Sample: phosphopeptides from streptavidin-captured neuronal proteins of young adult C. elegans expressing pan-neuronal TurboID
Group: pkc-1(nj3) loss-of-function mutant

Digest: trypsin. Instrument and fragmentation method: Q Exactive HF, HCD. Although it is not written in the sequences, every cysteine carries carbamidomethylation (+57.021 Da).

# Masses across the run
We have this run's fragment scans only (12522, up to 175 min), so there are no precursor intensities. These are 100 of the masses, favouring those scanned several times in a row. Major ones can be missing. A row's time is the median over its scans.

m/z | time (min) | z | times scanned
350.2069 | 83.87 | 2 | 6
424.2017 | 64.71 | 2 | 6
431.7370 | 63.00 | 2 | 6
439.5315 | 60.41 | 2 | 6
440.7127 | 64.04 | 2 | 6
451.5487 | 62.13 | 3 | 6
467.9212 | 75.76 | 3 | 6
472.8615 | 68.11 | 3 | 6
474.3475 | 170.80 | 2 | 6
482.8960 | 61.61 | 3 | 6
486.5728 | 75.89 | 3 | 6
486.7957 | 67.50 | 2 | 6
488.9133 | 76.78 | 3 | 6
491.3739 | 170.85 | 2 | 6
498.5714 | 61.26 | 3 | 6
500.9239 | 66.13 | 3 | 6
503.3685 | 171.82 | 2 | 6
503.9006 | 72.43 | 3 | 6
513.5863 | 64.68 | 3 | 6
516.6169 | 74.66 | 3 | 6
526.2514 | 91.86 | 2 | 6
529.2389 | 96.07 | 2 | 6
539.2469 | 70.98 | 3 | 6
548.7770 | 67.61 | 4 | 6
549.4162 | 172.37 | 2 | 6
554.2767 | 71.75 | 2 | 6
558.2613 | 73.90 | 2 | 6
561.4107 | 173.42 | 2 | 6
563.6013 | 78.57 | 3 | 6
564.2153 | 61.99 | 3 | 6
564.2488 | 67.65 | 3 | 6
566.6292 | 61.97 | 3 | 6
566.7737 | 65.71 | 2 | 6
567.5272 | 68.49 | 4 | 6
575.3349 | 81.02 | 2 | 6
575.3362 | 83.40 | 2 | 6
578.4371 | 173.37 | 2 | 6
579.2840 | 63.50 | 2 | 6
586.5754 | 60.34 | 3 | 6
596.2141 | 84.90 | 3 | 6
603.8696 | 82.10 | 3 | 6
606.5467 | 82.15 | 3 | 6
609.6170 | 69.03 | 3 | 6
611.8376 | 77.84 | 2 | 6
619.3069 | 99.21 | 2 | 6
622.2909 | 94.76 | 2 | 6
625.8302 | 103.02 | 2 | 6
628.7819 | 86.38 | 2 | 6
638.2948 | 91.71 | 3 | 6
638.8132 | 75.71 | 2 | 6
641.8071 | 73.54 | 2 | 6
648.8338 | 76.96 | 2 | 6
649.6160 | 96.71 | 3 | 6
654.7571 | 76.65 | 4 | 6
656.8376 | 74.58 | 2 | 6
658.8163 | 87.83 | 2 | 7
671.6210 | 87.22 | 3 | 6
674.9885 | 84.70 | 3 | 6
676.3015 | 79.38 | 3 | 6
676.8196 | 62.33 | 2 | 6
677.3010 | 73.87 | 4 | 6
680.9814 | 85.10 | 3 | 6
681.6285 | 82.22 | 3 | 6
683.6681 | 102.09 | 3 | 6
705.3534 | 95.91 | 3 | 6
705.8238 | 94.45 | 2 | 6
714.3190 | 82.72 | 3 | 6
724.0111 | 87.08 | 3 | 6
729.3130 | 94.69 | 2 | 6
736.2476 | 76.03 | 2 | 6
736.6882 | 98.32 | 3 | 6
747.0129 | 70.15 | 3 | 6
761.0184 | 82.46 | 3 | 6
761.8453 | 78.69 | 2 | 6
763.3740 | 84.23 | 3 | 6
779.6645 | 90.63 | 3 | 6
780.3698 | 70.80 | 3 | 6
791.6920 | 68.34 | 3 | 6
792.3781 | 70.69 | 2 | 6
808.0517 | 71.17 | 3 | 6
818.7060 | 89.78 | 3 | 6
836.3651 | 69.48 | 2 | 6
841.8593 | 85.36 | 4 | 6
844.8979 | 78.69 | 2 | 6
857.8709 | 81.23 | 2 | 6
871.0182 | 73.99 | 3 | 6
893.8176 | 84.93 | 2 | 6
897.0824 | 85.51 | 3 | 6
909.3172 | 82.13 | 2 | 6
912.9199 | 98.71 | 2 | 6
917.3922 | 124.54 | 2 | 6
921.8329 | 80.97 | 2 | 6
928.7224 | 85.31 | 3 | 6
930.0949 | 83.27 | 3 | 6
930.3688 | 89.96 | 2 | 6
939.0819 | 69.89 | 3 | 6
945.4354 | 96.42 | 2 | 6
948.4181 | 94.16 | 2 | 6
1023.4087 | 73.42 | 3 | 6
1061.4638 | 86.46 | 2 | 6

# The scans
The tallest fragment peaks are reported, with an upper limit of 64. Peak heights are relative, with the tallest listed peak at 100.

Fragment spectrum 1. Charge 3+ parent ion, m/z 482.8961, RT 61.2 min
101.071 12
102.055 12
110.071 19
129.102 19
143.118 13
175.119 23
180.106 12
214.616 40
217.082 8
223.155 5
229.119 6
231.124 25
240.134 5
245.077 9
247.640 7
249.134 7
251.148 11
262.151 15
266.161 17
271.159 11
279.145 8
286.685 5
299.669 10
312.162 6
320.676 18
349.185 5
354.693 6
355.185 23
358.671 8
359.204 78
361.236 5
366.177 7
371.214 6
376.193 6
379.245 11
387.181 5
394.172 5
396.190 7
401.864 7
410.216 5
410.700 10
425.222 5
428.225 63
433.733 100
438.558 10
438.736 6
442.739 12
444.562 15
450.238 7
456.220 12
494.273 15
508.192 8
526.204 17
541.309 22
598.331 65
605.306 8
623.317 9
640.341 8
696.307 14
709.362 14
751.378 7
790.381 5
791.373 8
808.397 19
Shortlist:
  KHLDEQGLS[Phospho]PSR | 99%
Source protein: RIIa domain-containing protein (CELE_F39H12.3, Q20199)
Fragment matches:
ion	m/z
y1	175.119
y2	262.151
y3	359.204
y3++	180.106
y4	526.204
y6	696.307
b2	266.161
b3	379.245
b4	494.273
b4++	247.640
b5	623.317
b5++	312.162
b6	751.378
b6++	376.193
b7	808.397
y4-H3PO4	428.225
y4-H2O	508.192
y4-H3PO4++	214.616
y5-H3PO4	541.309
y5-H3PO4++	271.159
y6-H3PO4	598.331
y6-H3PO4++	299.669
b2-NH3	249.134
b3-H2O	361.236
b5-H2O	605.306
b7-H2O	790.381
b7-NH3	791.373
b7-NH3++	396.190
precursor-H3PO4+++	450.238
int. DE-CO	217.082
int. HL-CO	223.155
int. LD	229.119
int. DE	245.077
int. HL	251.148
int. HLD	366.177
imm(Q)	101.071
imm(E)	102.055
imm(H)	110.071

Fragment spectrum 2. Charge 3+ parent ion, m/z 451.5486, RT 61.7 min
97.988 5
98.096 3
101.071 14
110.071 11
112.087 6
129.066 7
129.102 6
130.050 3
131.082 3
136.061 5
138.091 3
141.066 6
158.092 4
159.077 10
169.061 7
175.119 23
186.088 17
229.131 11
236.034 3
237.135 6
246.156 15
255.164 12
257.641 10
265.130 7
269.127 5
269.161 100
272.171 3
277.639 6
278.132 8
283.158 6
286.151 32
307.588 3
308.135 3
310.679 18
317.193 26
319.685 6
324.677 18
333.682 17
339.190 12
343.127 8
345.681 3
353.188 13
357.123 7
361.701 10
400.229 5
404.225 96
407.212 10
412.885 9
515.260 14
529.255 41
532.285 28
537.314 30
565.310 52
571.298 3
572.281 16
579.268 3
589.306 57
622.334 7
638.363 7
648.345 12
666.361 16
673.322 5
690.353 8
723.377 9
Shortlist:
  REPS[Phospho]LTGQSAAR | 99%
Source protein: Calcium-transporting ATPase (mca-3, Q95XP6)
Fragment matches:
ion	m/z
y1	175.119
y2	246.156
y3	317.193
y4	404.225
y5	532.285
y6	589.306
y7	690.353
y7++	345.681
b2	286.151
y1-NH3	158.092
y2-NH3	229.131
y5-NH3	515.260
y5-H2O++	257.641
y6-H2O	571.298
y6-NH3	572.281
y7-NH3	673.322
b2-NH3	269.127
b5-H3PO4	565.310
b5-H3PO4++	283.158
b6-H3PO4	666.361
b6-H3PO4++	333.682
b7-H3PO4	723.377
int. TG-CO	131.082
int. TG-H2O	141.066
int. TG	159.077
int. GQ	186.088
imm(Q)	101.071
imm(R-NH3)	112.087

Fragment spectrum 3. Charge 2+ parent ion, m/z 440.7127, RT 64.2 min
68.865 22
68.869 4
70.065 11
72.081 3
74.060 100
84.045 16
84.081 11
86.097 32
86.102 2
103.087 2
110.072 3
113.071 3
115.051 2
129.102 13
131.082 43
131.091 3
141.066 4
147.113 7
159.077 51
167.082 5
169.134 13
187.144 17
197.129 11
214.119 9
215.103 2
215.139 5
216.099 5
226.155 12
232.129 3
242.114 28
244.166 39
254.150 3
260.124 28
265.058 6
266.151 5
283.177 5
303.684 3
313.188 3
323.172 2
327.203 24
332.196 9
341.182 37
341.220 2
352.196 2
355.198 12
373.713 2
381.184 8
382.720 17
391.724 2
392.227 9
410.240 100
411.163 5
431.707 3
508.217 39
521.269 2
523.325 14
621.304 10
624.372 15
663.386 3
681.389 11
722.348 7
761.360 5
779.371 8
Shortlist:
  TGTLPS[Phospho]PK | 99%
Source protein: Plant Late Embryo Abundant (LEA) related (lea-1, H2FLL1)
Fragment matches:
ion	m/z
y1	147.113
y2	244.166
y3	411.163
y4	508.217
y5	621.304
y6	722.348
y7	779.371
b2	159.077
b3	260.124
y1-H2O	129.102
y2-H2O	226.155
y3-H3PO4	313.188
y4-H3PO4	410.240
y5-H3PO4	523.325
y6-H3PO4	624.372
y7-H3PO4	681.389
y7-H2O	761.360
y7-H2O++	381.184
b2-H2O	141.066
b3-H2O	242.114
b4-H2O	355.198
a1	74.060
a2	131.082
a3	232.129
precursor-H3PO4++	391.724
precursor-H2O++	431.707
int. TL-CO	187.144
int. TL-H2O	197.129
int. TL	215.139
int. PS[Phospho]	265.058
imm(P)	70.065
imm(K-NH3)	84.081
imm(L/I)	86.097

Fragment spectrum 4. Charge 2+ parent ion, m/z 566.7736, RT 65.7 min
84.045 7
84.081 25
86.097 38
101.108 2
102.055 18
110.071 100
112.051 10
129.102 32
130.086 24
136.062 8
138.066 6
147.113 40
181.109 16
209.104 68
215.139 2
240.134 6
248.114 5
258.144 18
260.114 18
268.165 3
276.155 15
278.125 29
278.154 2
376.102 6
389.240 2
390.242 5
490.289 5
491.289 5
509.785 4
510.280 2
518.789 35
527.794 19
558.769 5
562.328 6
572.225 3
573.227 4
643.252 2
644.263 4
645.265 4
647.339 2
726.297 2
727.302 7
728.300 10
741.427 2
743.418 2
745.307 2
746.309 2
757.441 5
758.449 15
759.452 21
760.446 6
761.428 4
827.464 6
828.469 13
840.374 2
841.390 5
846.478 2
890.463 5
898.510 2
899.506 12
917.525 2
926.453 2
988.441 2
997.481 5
Shortlist:
  HAS[Phospho]PVATLEK | 99%
Source protein: Moesin/ezrin/radixin homolog 1 (frm-1, G5EEG8)
Fragment matches:
ion	m/z
y1	147.113
y2	276.155
y3	389.240
y4	490.289
y7	757.441
b2	209.104
b3	376.102
b5	572.225
b6	643.252
y1-H2O	129.102
y1-NH3	130.086
y2-H2O	258.144
b3-H3PO4	278.125
b7-H2O	726.297
a2	181.109
int. TL	215.139
int. PVA	268.165
imm(E-H2O)	84.045
imm(K-NH3)	84.081
imm(L/I)	86.097
imm(K)	101.108
imm(E)	102.055
imm(H)	110.071

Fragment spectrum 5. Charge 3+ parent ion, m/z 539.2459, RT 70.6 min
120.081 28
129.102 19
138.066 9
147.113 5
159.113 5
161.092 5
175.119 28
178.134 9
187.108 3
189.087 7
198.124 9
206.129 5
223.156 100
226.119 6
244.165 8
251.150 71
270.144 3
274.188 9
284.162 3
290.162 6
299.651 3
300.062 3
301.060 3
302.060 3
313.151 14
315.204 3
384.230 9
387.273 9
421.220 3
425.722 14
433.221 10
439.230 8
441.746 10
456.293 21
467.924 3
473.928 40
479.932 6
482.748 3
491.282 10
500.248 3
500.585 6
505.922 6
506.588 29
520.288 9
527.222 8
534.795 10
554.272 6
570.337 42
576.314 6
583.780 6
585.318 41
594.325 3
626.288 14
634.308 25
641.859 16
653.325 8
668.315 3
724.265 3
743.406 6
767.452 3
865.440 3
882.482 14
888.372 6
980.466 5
Shortlist:
  HITSVDS[Phospho]KNS[Phospho]LVR | 99%
Source protein: Anion exchange protein (abts-1, B3WFV9)
Fragment matches:
ion	m/z
y1	175.119
y2	274.188
y3	387.273
y4	554.272
y5	668.315
b2	251.150
b4	439.230
b6	653.325
y4-H3PO4	456.293
y5-H3PO4	570.337
y7-H3PO4	865.440
y7-H3PO4++	433.221
y8-H3PO4	980.466
y10-H3PO4++	583.780
y11-H3PO4++	634.308
b4-H2O	421.220
b5-H2O	520.288
b8-H3PO4++	425.722
b9-H3PO4++	482.748
a2	223.156
precursor-H3PO4+++	506.588
int. SV-CO	159.113
int. TS-CO	161.092
int. SV	187.108
int. TS	189.087

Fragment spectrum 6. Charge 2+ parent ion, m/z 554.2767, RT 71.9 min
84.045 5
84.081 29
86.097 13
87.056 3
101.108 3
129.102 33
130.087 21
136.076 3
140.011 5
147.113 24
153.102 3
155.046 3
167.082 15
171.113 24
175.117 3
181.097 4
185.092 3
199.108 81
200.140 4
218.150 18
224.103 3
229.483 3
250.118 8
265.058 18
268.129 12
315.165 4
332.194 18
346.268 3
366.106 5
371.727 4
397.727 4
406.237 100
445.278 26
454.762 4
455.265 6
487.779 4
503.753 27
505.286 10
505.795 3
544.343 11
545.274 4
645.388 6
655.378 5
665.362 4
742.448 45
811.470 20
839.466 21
Shortlist:
  TPS[Phospho]PTVLNAK | 99%
Source protein: Uncharacterized protein F15G9.1 (F15G9.1, Q10033)
Fragment matches:
ion	m/z
y1	147.113
y2	218.150
y3	332.194
y4	445.278
y5	544.343
y6	645.388
y7	742.448
y7++	371.727
y9++	503.753
b2	199.108
b3	366.106
y1-H2O	129.102
y1-NH3	130.087
y2-H2O	200.140
y3-NH3	315.165
y8-H3PO4	811.470
y8-H3PO4++	406.237
y9-H3PO4++	454.762
b2-H2O	181.097
b3-H3PO4	268.129
a2	171.113
precursor-H3PO4++	505.286
precursor-H2O++	545.274
int. PS[Phospho]	265.058
imm(K-NH3)	84.081
imm(L/I)	86.097
imm(N)	87.056
imm(K)	101.108

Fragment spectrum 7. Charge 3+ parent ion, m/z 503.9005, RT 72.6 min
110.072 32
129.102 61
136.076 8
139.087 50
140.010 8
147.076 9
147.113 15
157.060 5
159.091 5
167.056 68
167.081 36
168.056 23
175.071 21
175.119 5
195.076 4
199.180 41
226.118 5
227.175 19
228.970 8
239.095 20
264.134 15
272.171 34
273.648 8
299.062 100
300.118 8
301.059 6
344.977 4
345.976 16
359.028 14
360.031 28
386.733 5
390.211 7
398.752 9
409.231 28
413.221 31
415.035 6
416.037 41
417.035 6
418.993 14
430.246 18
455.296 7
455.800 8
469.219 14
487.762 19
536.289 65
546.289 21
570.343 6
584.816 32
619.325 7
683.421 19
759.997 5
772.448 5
Shortlist:
  SSS[Phospho]PPSDLLHHPR | 95%
Source protein: PH domain-containing protein (CELE_F22G12.5, A0A0K3AR51)
Fragment matches:
ion	m/z
y1	175.119
y2	272.171
y3	409.231
y4	546.289
y4++	273.648
y6++	386.733
y8++	487.762
y9++	536.289
y10++	584.816
y10+++	390.211
b2	175.071
y11-H3PO4++	619.325
b2-H2O	157.060
a2	147.076
int. PSD	300.118
imm(H)	110.072

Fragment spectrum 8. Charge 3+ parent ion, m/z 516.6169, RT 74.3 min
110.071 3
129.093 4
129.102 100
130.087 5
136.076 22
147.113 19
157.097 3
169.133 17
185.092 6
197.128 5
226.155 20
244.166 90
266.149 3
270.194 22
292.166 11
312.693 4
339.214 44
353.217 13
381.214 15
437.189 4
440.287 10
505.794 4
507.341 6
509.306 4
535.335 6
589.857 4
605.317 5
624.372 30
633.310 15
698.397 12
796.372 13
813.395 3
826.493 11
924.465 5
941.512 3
Shortlist:
  RLS[Phospho]PVYKPSPVPK | 99%
Source protein: LEM protein 2 (lem-2, Q9XTB5)
Fragment matches:
ion	m/z
y1	147.113
y2	244.166
y4	440.287
y6	624.372
y6++	312.693
b2	270.194
b3	437.189
b5	633.310
b6	796.372
b7	924.465
y1-H2O	129.102
y1-NH3	130.087
y2-H2O	226.155
y5-H2O	509.306
b3-H3PO4	339.214
b5-H3PO4	535.335
b6-H3PO4	698.397
b7-H3PO4	826.493
b9-H3PO4++	505.794
a5	605.317
int. PS-CO	157.097
int. PV-CO	169.133
int. PS	185.092
int. PV	197.128
int. YK	292.166
int. PSPV	381.214
imm(Y)	136.076

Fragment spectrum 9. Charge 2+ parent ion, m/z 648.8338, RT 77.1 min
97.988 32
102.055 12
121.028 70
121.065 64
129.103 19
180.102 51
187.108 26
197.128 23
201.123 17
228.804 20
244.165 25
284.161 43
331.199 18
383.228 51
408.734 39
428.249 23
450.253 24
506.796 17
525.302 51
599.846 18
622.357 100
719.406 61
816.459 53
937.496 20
Shortlist:
  VSLT[Phospho]PPPPPPSK | 99%
Source protein: Protein clarinet (cla-1, W6RTA4)
Fragment matches:
ion	m/z
y3	331.199
y4	428.249
y5	525.302
y6	622.357
y7	719.406
y8	816.459
y8++	408.734
b2	187.108
y1-H2O	129.103
y9-H3PO4++	450.253
y10-H3PO4++	506.796
b4-H3PO4	383.228
precursor-H3PO4++	599.846
int. SL	201.123

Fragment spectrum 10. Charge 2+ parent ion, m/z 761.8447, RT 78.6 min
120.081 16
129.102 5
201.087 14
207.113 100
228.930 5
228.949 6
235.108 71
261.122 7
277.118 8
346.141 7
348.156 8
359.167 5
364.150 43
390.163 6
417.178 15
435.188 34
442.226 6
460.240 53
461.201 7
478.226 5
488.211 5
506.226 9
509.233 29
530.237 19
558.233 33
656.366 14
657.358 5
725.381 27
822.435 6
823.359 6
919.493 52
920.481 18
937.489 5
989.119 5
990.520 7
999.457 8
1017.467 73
Shortlist:
  SFEAAPPS[Phospho]PVPSEK | 99%
Source protein: Protein tfg-1 (tfg-1, Q9U1W1)
Fragment matches:
ion	m/z
y4	460.240
y6	656.366
y7	823.359
y9	1017.467
y9++	509.233
b2	235.108
b3	364.150
b4	435.188
b5	506.226
y1-H2O	129.102
y4-H2O	442.226
y7-H3PO4	725.381
y8-H3PO4	822.435
y9-H3PO4	919.493
y9-H2O	999.457
y10-H3PO4	990.520
b3-H2O	346.141
b4-H2O	417.178
b5-H2O	488.211
a2	207.113
int. EA	201.087
int. FE	277.118
int. FEA	348.156
int. PPS[Phospho]PV	558.233
imm(F)	120.081

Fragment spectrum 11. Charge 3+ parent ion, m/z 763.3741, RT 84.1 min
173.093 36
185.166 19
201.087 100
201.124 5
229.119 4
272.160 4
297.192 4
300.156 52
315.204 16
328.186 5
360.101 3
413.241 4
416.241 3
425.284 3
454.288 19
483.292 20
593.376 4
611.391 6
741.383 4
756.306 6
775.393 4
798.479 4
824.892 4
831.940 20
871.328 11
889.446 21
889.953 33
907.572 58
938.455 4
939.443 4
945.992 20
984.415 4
Shortlist:
  AEVIDLS[Phospho]DDDEVPAKKPAPAK | 90%
Source protein: DNA topoisomerase 2 top-2 (top-2, Q23670)
Fragment matches:
ion	m/z
y3	315.204
y5	483.292
y6	611.391
y9	907.572
y9++	454.288
y17++	938.455
b2	201.087
b3	300.156
b4	413.241
y2-NH3	201.124
y3-H2O	297.192
y15-H3PO4++	775.393
y16-H3PO4++	831.940
y17-H3PO4++	889.446
y18-H3PO4++	945.992
a2	173.093
a3	272.160
int. EV	229.119
int. VID	328.186
int. PAKKPA	593.376
y17-H3PO4++ isotope	889.953

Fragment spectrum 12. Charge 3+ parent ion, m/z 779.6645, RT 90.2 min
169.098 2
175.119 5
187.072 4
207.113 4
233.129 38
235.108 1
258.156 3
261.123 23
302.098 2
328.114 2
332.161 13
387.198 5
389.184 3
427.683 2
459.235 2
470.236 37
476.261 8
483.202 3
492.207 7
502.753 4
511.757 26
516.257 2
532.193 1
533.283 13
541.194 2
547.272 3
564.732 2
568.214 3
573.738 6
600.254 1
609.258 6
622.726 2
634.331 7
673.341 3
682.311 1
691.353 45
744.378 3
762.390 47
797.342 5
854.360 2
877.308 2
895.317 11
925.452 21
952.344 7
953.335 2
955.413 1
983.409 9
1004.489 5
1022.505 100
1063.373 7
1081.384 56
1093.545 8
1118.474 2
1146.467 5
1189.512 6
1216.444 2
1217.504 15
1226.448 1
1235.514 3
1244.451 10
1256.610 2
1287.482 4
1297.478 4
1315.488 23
Shortlist:
  RTET[Phospho]PDDGEYAPYAGTGPGFR | 99%
Source protein: Protein cab-1 (cab-1, Q93249)
Fragment matches:
ion	m/z
y1	175.119
y4	476.261
y5	533.283
y6	634.331
y7	691.353
y8	762.390
y9	925.452
y10	1022.505
y10++	511.757
y11	1093.545
y11++	547.272
y12	1256.610
b2	258.156
b3	387.198
b4	568.214
b7	895.317
b8	952.344
b9	1081.384
b9++	541.194
b10	1244.451
b10++	622.726
b11	1315.488
y4-NH3	459.235
y5-NH3	516.257
y7-H2O	673.341
y8-H2O	744.378
y10-H2O	1004.489
y10-H2O++	502.753
b4-H3PO4	470.236
b6-H3PO4	682.311
b7-H3PO4	797.342
b7-H2O	877.308
b8-H3PO4	854.360
b8-H3PO4++	427.683
b9-H3PO4	983.409
b9-H2O	1063.373
b9-H3PO4++	492.207
b9-H2O++	532.193
b10-H3PO4	1146.467
b10-H3PO4++	573.738
b11-H3PO4	1217.504
b11-H2O	1297.478
b11-H3PO4++	609.258
a11	1287.482
int. AP	169.098
int. GE	187.072
int. YA-CO	207.113
int. PY-CO	233.129
int. YA	235.108
int. PY	261.123
int. DGE	302.098
int. PDD	328.114
int. YAP	332.161
int. PYAG	389.184

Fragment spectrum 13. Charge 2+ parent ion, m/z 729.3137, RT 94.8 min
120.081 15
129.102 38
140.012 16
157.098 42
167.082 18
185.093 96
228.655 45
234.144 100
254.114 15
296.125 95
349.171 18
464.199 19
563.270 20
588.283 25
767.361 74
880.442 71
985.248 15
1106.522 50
Shortlist:
  SPS[Phospho]PELGFVDDSK | 98%
Source protein: ENTH domain-containing protein (rsd-3, Q18453)
Fragment matches:
ion	m/z
y2	234.144
y3	349.171
y4	464.199
y5	563.270
y7	767.361
y8	880.442
y10	1106.522
b2	185.093
y1-H2O	129.102
y11-H3PO4++	588.283
b2-H2O	167.082
b3-H3PO4	254.114
a2	157.098
imm(F)	120.081

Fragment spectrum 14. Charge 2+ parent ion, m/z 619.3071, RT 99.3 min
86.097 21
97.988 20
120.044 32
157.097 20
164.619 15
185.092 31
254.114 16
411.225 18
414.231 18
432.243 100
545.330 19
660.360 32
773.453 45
Shortlist:
  SPS[Phospho]LLDIPTSK | 75%
  S[Phospho]PSLLDIPTSK | 20%
Source protein: RAVE complex protein Rav1 C-terminal domain-containing protein (rbc-1, A0A4V0IKJ4)
Fragment matches under the best match:
ion	m/z
y4	432.243
y5	545.330
y6	660.360
y7	773.453
b2	185.092
y4-H2O	414.231
b3-H3PO4	254.114
a2	157.097
imm(L/I)	86.097

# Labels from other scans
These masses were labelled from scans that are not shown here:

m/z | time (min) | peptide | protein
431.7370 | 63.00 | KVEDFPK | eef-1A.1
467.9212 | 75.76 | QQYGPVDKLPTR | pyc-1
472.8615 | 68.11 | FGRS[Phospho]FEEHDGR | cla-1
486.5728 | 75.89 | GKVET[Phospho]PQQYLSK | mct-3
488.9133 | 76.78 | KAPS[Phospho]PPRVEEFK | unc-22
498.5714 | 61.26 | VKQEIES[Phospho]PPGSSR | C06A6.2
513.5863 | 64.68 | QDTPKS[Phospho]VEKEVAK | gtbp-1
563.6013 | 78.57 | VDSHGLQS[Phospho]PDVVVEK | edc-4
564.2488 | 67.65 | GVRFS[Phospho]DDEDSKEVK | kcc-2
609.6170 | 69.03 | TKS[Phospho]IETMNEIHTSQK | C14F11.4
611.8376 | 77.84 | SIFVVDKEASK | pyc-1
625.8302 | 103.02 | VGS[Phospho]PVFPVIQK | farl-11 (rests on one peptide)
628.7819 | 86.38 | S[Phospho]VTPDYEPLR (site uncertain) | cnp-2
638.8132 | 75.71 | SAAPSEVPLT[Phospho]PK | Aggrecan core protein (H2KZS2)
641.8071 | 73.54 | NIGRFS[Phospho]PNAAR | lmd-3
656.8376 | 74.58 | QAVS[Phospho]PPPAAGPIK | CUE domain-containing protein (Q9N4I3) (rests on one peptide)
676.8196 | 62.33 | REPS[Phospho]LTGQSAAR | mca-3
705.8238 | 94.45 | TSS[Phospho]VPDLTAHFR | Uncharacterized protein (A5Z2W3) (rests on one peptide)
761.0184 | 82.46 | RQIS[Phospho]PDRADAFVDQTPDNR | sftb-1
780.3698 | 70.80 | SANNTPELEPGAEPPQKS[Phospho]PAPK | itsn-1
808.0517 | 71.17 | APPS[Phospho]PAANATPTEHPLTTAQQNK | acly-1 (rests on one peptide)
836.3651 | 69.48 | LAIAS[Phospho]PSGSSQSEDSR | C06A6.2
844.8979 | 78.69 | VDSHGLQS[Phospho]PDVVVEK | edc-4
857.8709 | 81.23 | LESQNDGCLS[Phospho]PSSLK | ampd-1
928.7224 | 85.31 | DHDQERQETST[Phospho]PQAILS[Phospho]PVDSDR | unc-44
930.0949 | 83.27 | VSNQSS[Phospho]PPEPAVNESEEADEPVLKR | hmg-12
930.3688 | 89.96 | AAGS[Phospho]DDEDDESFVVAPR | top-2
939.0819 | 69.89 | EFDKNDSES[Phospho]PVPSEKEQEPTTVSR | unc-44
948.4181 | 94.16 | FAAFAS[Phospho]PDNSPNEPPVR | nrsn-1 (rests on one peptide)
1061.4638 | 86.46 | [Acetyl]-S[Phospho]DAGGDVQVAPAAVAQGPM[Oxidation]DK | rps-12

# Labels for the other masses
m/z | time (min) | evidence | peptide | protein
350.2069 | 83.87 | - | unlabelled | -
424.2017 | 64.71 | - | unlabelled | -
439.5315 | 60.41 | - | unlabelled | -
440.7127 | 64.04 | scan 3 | TGTLPS[Phospho]PK | lea-1
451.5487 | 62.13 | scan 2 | REPS[Phospho]LTGQSAAR | mca-3
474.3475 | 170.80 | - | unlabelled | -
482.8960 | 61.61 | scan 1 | KHLDEQGLS[Phospho]PSR | RIIa domain-containing protein (Q20199)
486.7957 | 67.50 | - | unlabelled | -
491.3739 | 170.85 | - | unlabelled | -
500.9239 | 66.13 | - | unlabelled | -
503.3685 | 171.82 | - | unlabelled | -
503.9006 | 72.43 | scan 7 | SSS[Phospho]PPSDLLHHPR | PH domain-containing protein (A0A0K3AR51)
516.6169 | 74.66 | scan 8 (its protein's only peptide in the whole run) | RLS[Phospho]PVYKPSPVPK | lem-2 (rests on one peptide)
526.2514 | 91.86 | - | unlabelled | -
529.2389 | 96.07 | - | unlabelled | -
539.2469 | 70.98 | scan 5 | HITSVDS[Phospho]KNS[Phospho]LVR | abts-1
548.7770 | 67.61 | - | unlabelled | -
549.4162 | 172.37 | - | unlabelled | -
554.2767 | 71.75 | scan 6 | TPS[Phospho]PTVLNAK | F15G9.1
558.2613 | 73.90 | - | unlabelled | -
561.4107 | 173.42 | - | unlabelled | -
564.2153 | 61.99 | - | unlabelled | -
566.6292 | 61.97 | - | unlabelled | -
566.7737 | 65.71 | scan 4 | HAS[Phospho]PVATLEK | frm-1
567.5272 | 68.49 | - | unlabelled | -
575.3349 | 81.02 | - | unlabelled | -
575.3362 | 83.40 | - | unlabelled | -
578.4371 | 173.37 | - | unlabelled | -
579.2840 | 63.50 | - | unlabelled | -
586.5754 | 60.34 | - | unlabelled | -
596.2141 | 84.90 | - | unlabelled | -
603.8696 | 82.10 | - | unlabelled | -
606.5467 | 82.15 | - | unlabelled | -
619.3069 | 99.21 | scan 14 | SPS[Phospho]LLDIPTSK (site uncertain) | rbc-1
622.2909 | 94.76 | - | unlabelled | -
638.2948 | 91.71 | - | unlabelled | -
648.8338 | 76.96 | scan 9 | VSLT[Phospho]PPPPPPSK | cla-1
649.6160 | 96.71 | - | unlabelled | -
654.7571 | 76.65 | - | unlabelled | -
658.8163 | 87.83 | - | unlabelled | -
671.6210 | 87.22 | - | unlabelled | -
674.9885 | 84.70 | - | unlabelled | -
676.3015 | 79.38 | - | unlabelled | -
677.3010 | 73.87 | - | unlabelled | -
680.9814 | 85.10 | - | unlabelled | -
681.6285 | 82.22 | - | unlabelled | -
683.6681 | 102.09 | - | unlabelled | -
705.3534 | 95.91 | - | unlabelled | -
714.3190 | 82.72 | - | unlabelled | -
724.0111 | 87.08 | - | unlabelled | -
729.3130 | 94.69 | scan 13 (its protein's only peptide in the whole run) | SPS[Phospho]PELGFVDDSK | rsd-3 (rests on one peptide)
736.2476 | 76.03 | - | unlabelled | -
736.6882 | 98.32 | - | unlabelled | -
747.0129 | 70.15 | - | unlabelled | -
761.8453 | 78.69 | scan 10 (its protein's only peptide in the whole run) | SFEAAPPS[Phospho]PVPSEK | tfg-1 (rests on one peptide)
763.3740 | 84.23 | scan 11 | AEVIDLS[Phospho]DDDEVPAKKPAPAK | top-2
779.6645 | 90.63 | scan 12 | RTET[Phospho]PDDGEYAPYAGTGPGFR | cab-1
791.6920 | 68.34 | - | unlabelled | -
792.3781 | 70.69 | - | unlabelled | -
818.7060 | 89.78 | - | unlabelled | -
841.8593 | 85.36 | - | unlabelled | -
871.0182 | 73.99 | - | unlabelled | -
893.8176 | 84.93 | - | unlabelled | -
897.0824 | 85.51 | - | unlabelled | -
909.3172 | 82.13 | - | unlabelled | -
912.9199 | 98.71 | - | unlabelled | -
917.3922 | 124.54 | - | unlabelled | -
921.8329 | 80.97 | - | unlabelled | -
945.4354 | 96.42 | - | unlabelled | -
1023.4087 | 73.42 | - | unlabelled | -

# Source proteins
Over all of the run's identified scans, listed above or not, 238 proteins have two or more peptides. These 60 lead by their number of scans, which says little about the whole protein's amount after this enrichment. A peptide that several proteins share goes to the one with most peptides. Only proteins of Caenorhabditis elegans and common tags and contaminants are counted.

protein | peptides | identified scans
AO13 ankyrin (unc-44, Q17343) | 56 | 284
Propionyl-CoA carboxylase alpha chain, mitochondrial (pcca-1, Q19842) | 16 | 125
Streptavidin (P22629, Streptomyces avidinii), a common contaminant | 4 | 89
High mobility group protein hmg-12 (hmg-12, G5EDQ2) | 13 | 45
Intersectin-1 (itsn-1, A0A0K3AS36) | 6 | 35
Small ribosomal subunit protein eS12 (rps-12, P49196) | 2 | 35
Methylcrotonoyl-CoA carboxylase subunit alpha, mitochondrial (mccc-1, O45430) | 8 | 33
Moesin/ezrin/radixin homolog 1 (frm-1, G5EEG8) | 8 | 32
DNA topoisomerase 2 top-2 (top-2, Q23670) | 5 | 31
Nucleolar protein 16 (CELE_F49E2.5, A0A4V0IKJ7) | 5 | 30
Calcineurin-interacting protein 2 (cnp-2, Q9U2D6) | 8 | 29
Pyruvate carboxylase 1 (pyc-1, O17732) | 8 | 29
Chromo domain-containing protein (cec-5, Q19973) | 10 | 26
Protein clarinet (cla-1, W6RTA4) | 10 | 25
AIP3 domain-containing protein (C14F11.4, B3WFT8) | 5 | 24
Anion exchange protein (abts-1, B3WFV9) | 4 | 24
Aggrecan core protein (CELE_T23E7.2, H2KZS2) | 9 | 23
JNK-interacting protein (unc-16, P34609) | 5 | 21
Elongation factor 2 (eef-2, P29691) | 3 | 21
Protein unc-33 (unc-33, Q01630) | 3 | 20
Large ribosomal subunit protein uL10 (rplp-0, Q93572) | 2 | 20
RAVE complex protein Rav1 C-terminal domain-containing protein (rbc-1, A0A4V0IKJ4) | 8 | 19
Plant Late Embryo Abundant (LEA) related (lea-1, H2FLL1) | 7 | 19
RIIa domain-containing protein (CELE_F39H12.3, Q20199) | 4 | 19
SAP domain-containing protein (acin-1, P91156) | 3 | 19
Uncharacterized protein F15G9.1 (F15G9.1, Q10033) | 4 | 18
RRM domain-containing protein (rsp-8, Q9XTZ2) | 3 | 18
MADF domain-containing protein (C06A6.2, H2KYH8) | 2 | 18
Muscle M-line assembly protein unc-89 (unc-89, O01761) | 8 | 17
Nucleolin homolog 1 (nucl-1, O45181) | 6 | 16
Kinesin-like protein unc-104 (unc-104, P23678) | 6 | 16
FHA domain-containing protein (edc-4, A0A8S4QCB9) | 2 | 16
Oxidation resistance protein 1 (lmd-3, H2L003) | 8 | 15
Protein lin-10 (lin-10, O17583) | 4 | 15
Hyaluronan/mRNA-binding protein domain-containing protein (vig-1, H2KYR1) | 4 | 15
Prion-like (glutamine/asparagine-rich) domain bearing protein pqn-59 (pqn-59, O61708) | 3 | 15
Major facilitator superfamily (MFS) profile domain-containing protein (mct-6, O17328) | 3 | 15
Calcium-transporting ATPase (mca-3, Q95XP6) | 2 | 15
Striatin N-terminal domain-containing protein (cash-1, G5EE12) | 7 | 14
Elongation factor 1-alpha (eef-1A.1, P53013) | 4 | 13
Uncharacterized protein F13E6.1 (F13E6.1, P55326) | 3 | 13
5'-3' exoribonuclease 1 (xrn-1, Q9BHK7) | 3 | 13
Dynein heavy chain 1, axonemal (CELE_Y77E11A.7, U4PEX3) | 3 | 13
Uncharacterized protein T27F2.1 (T27F2.1, Q22836) | 2 | 13
Splicing factor 3B subunit 1 domain-containing protein (sftb-1, G5EEQ8) | 2 | 13
CBF1-interacting co-repressor CIR N-terminal domain-containing protein (cir-1, G5EBE3) | 5 | 12
PH domain-containing protein (CELE_F22G12.5, A0A0K3AR51) | 4 | 12
Zygote defective protein 9 (zyg-9, G5EEM5) | 3 | 12
GBD/FH3 domain-containing protein (frl-1, A0A7R9SVK3) | 2 | 12
Phospholipase (pld-1, G5EDU3) | 4 | 11
Putative stoned B-like protein (unc-41, P90761) | 3 | 11
Rab5 GDP/GTP exchange factor (rabx-5, A0A486WY48) | 3 | 11
CCR4-NOT transcription complex subunit let-711 (let-711, Q20937) | 2 | 11
Protein cab-1 (cab-1, Q93249) | 2 | 11
Large ribosomal subunit protein uL15 (rpl-27a, Q9BKU5) | 2 | 11
SNU (Yeast Small NUclear ribonucleoprotein associated) homolog (snu-66, O01524) | 6 | 10
Serine-rich adhesin for platelets (CELE_H11E01.3, A0A5E4LZG5) | 5 | 10
Ras GTPase-activating protein-binding protein gtbp-1 (gtbp-1, Q21351) | 4 | 10
HMG (hmg-11, G5EEL9) | 4 | 10
RNA polymerase-associated protein LEO1 (leo-1, Q17431) | 3 | 10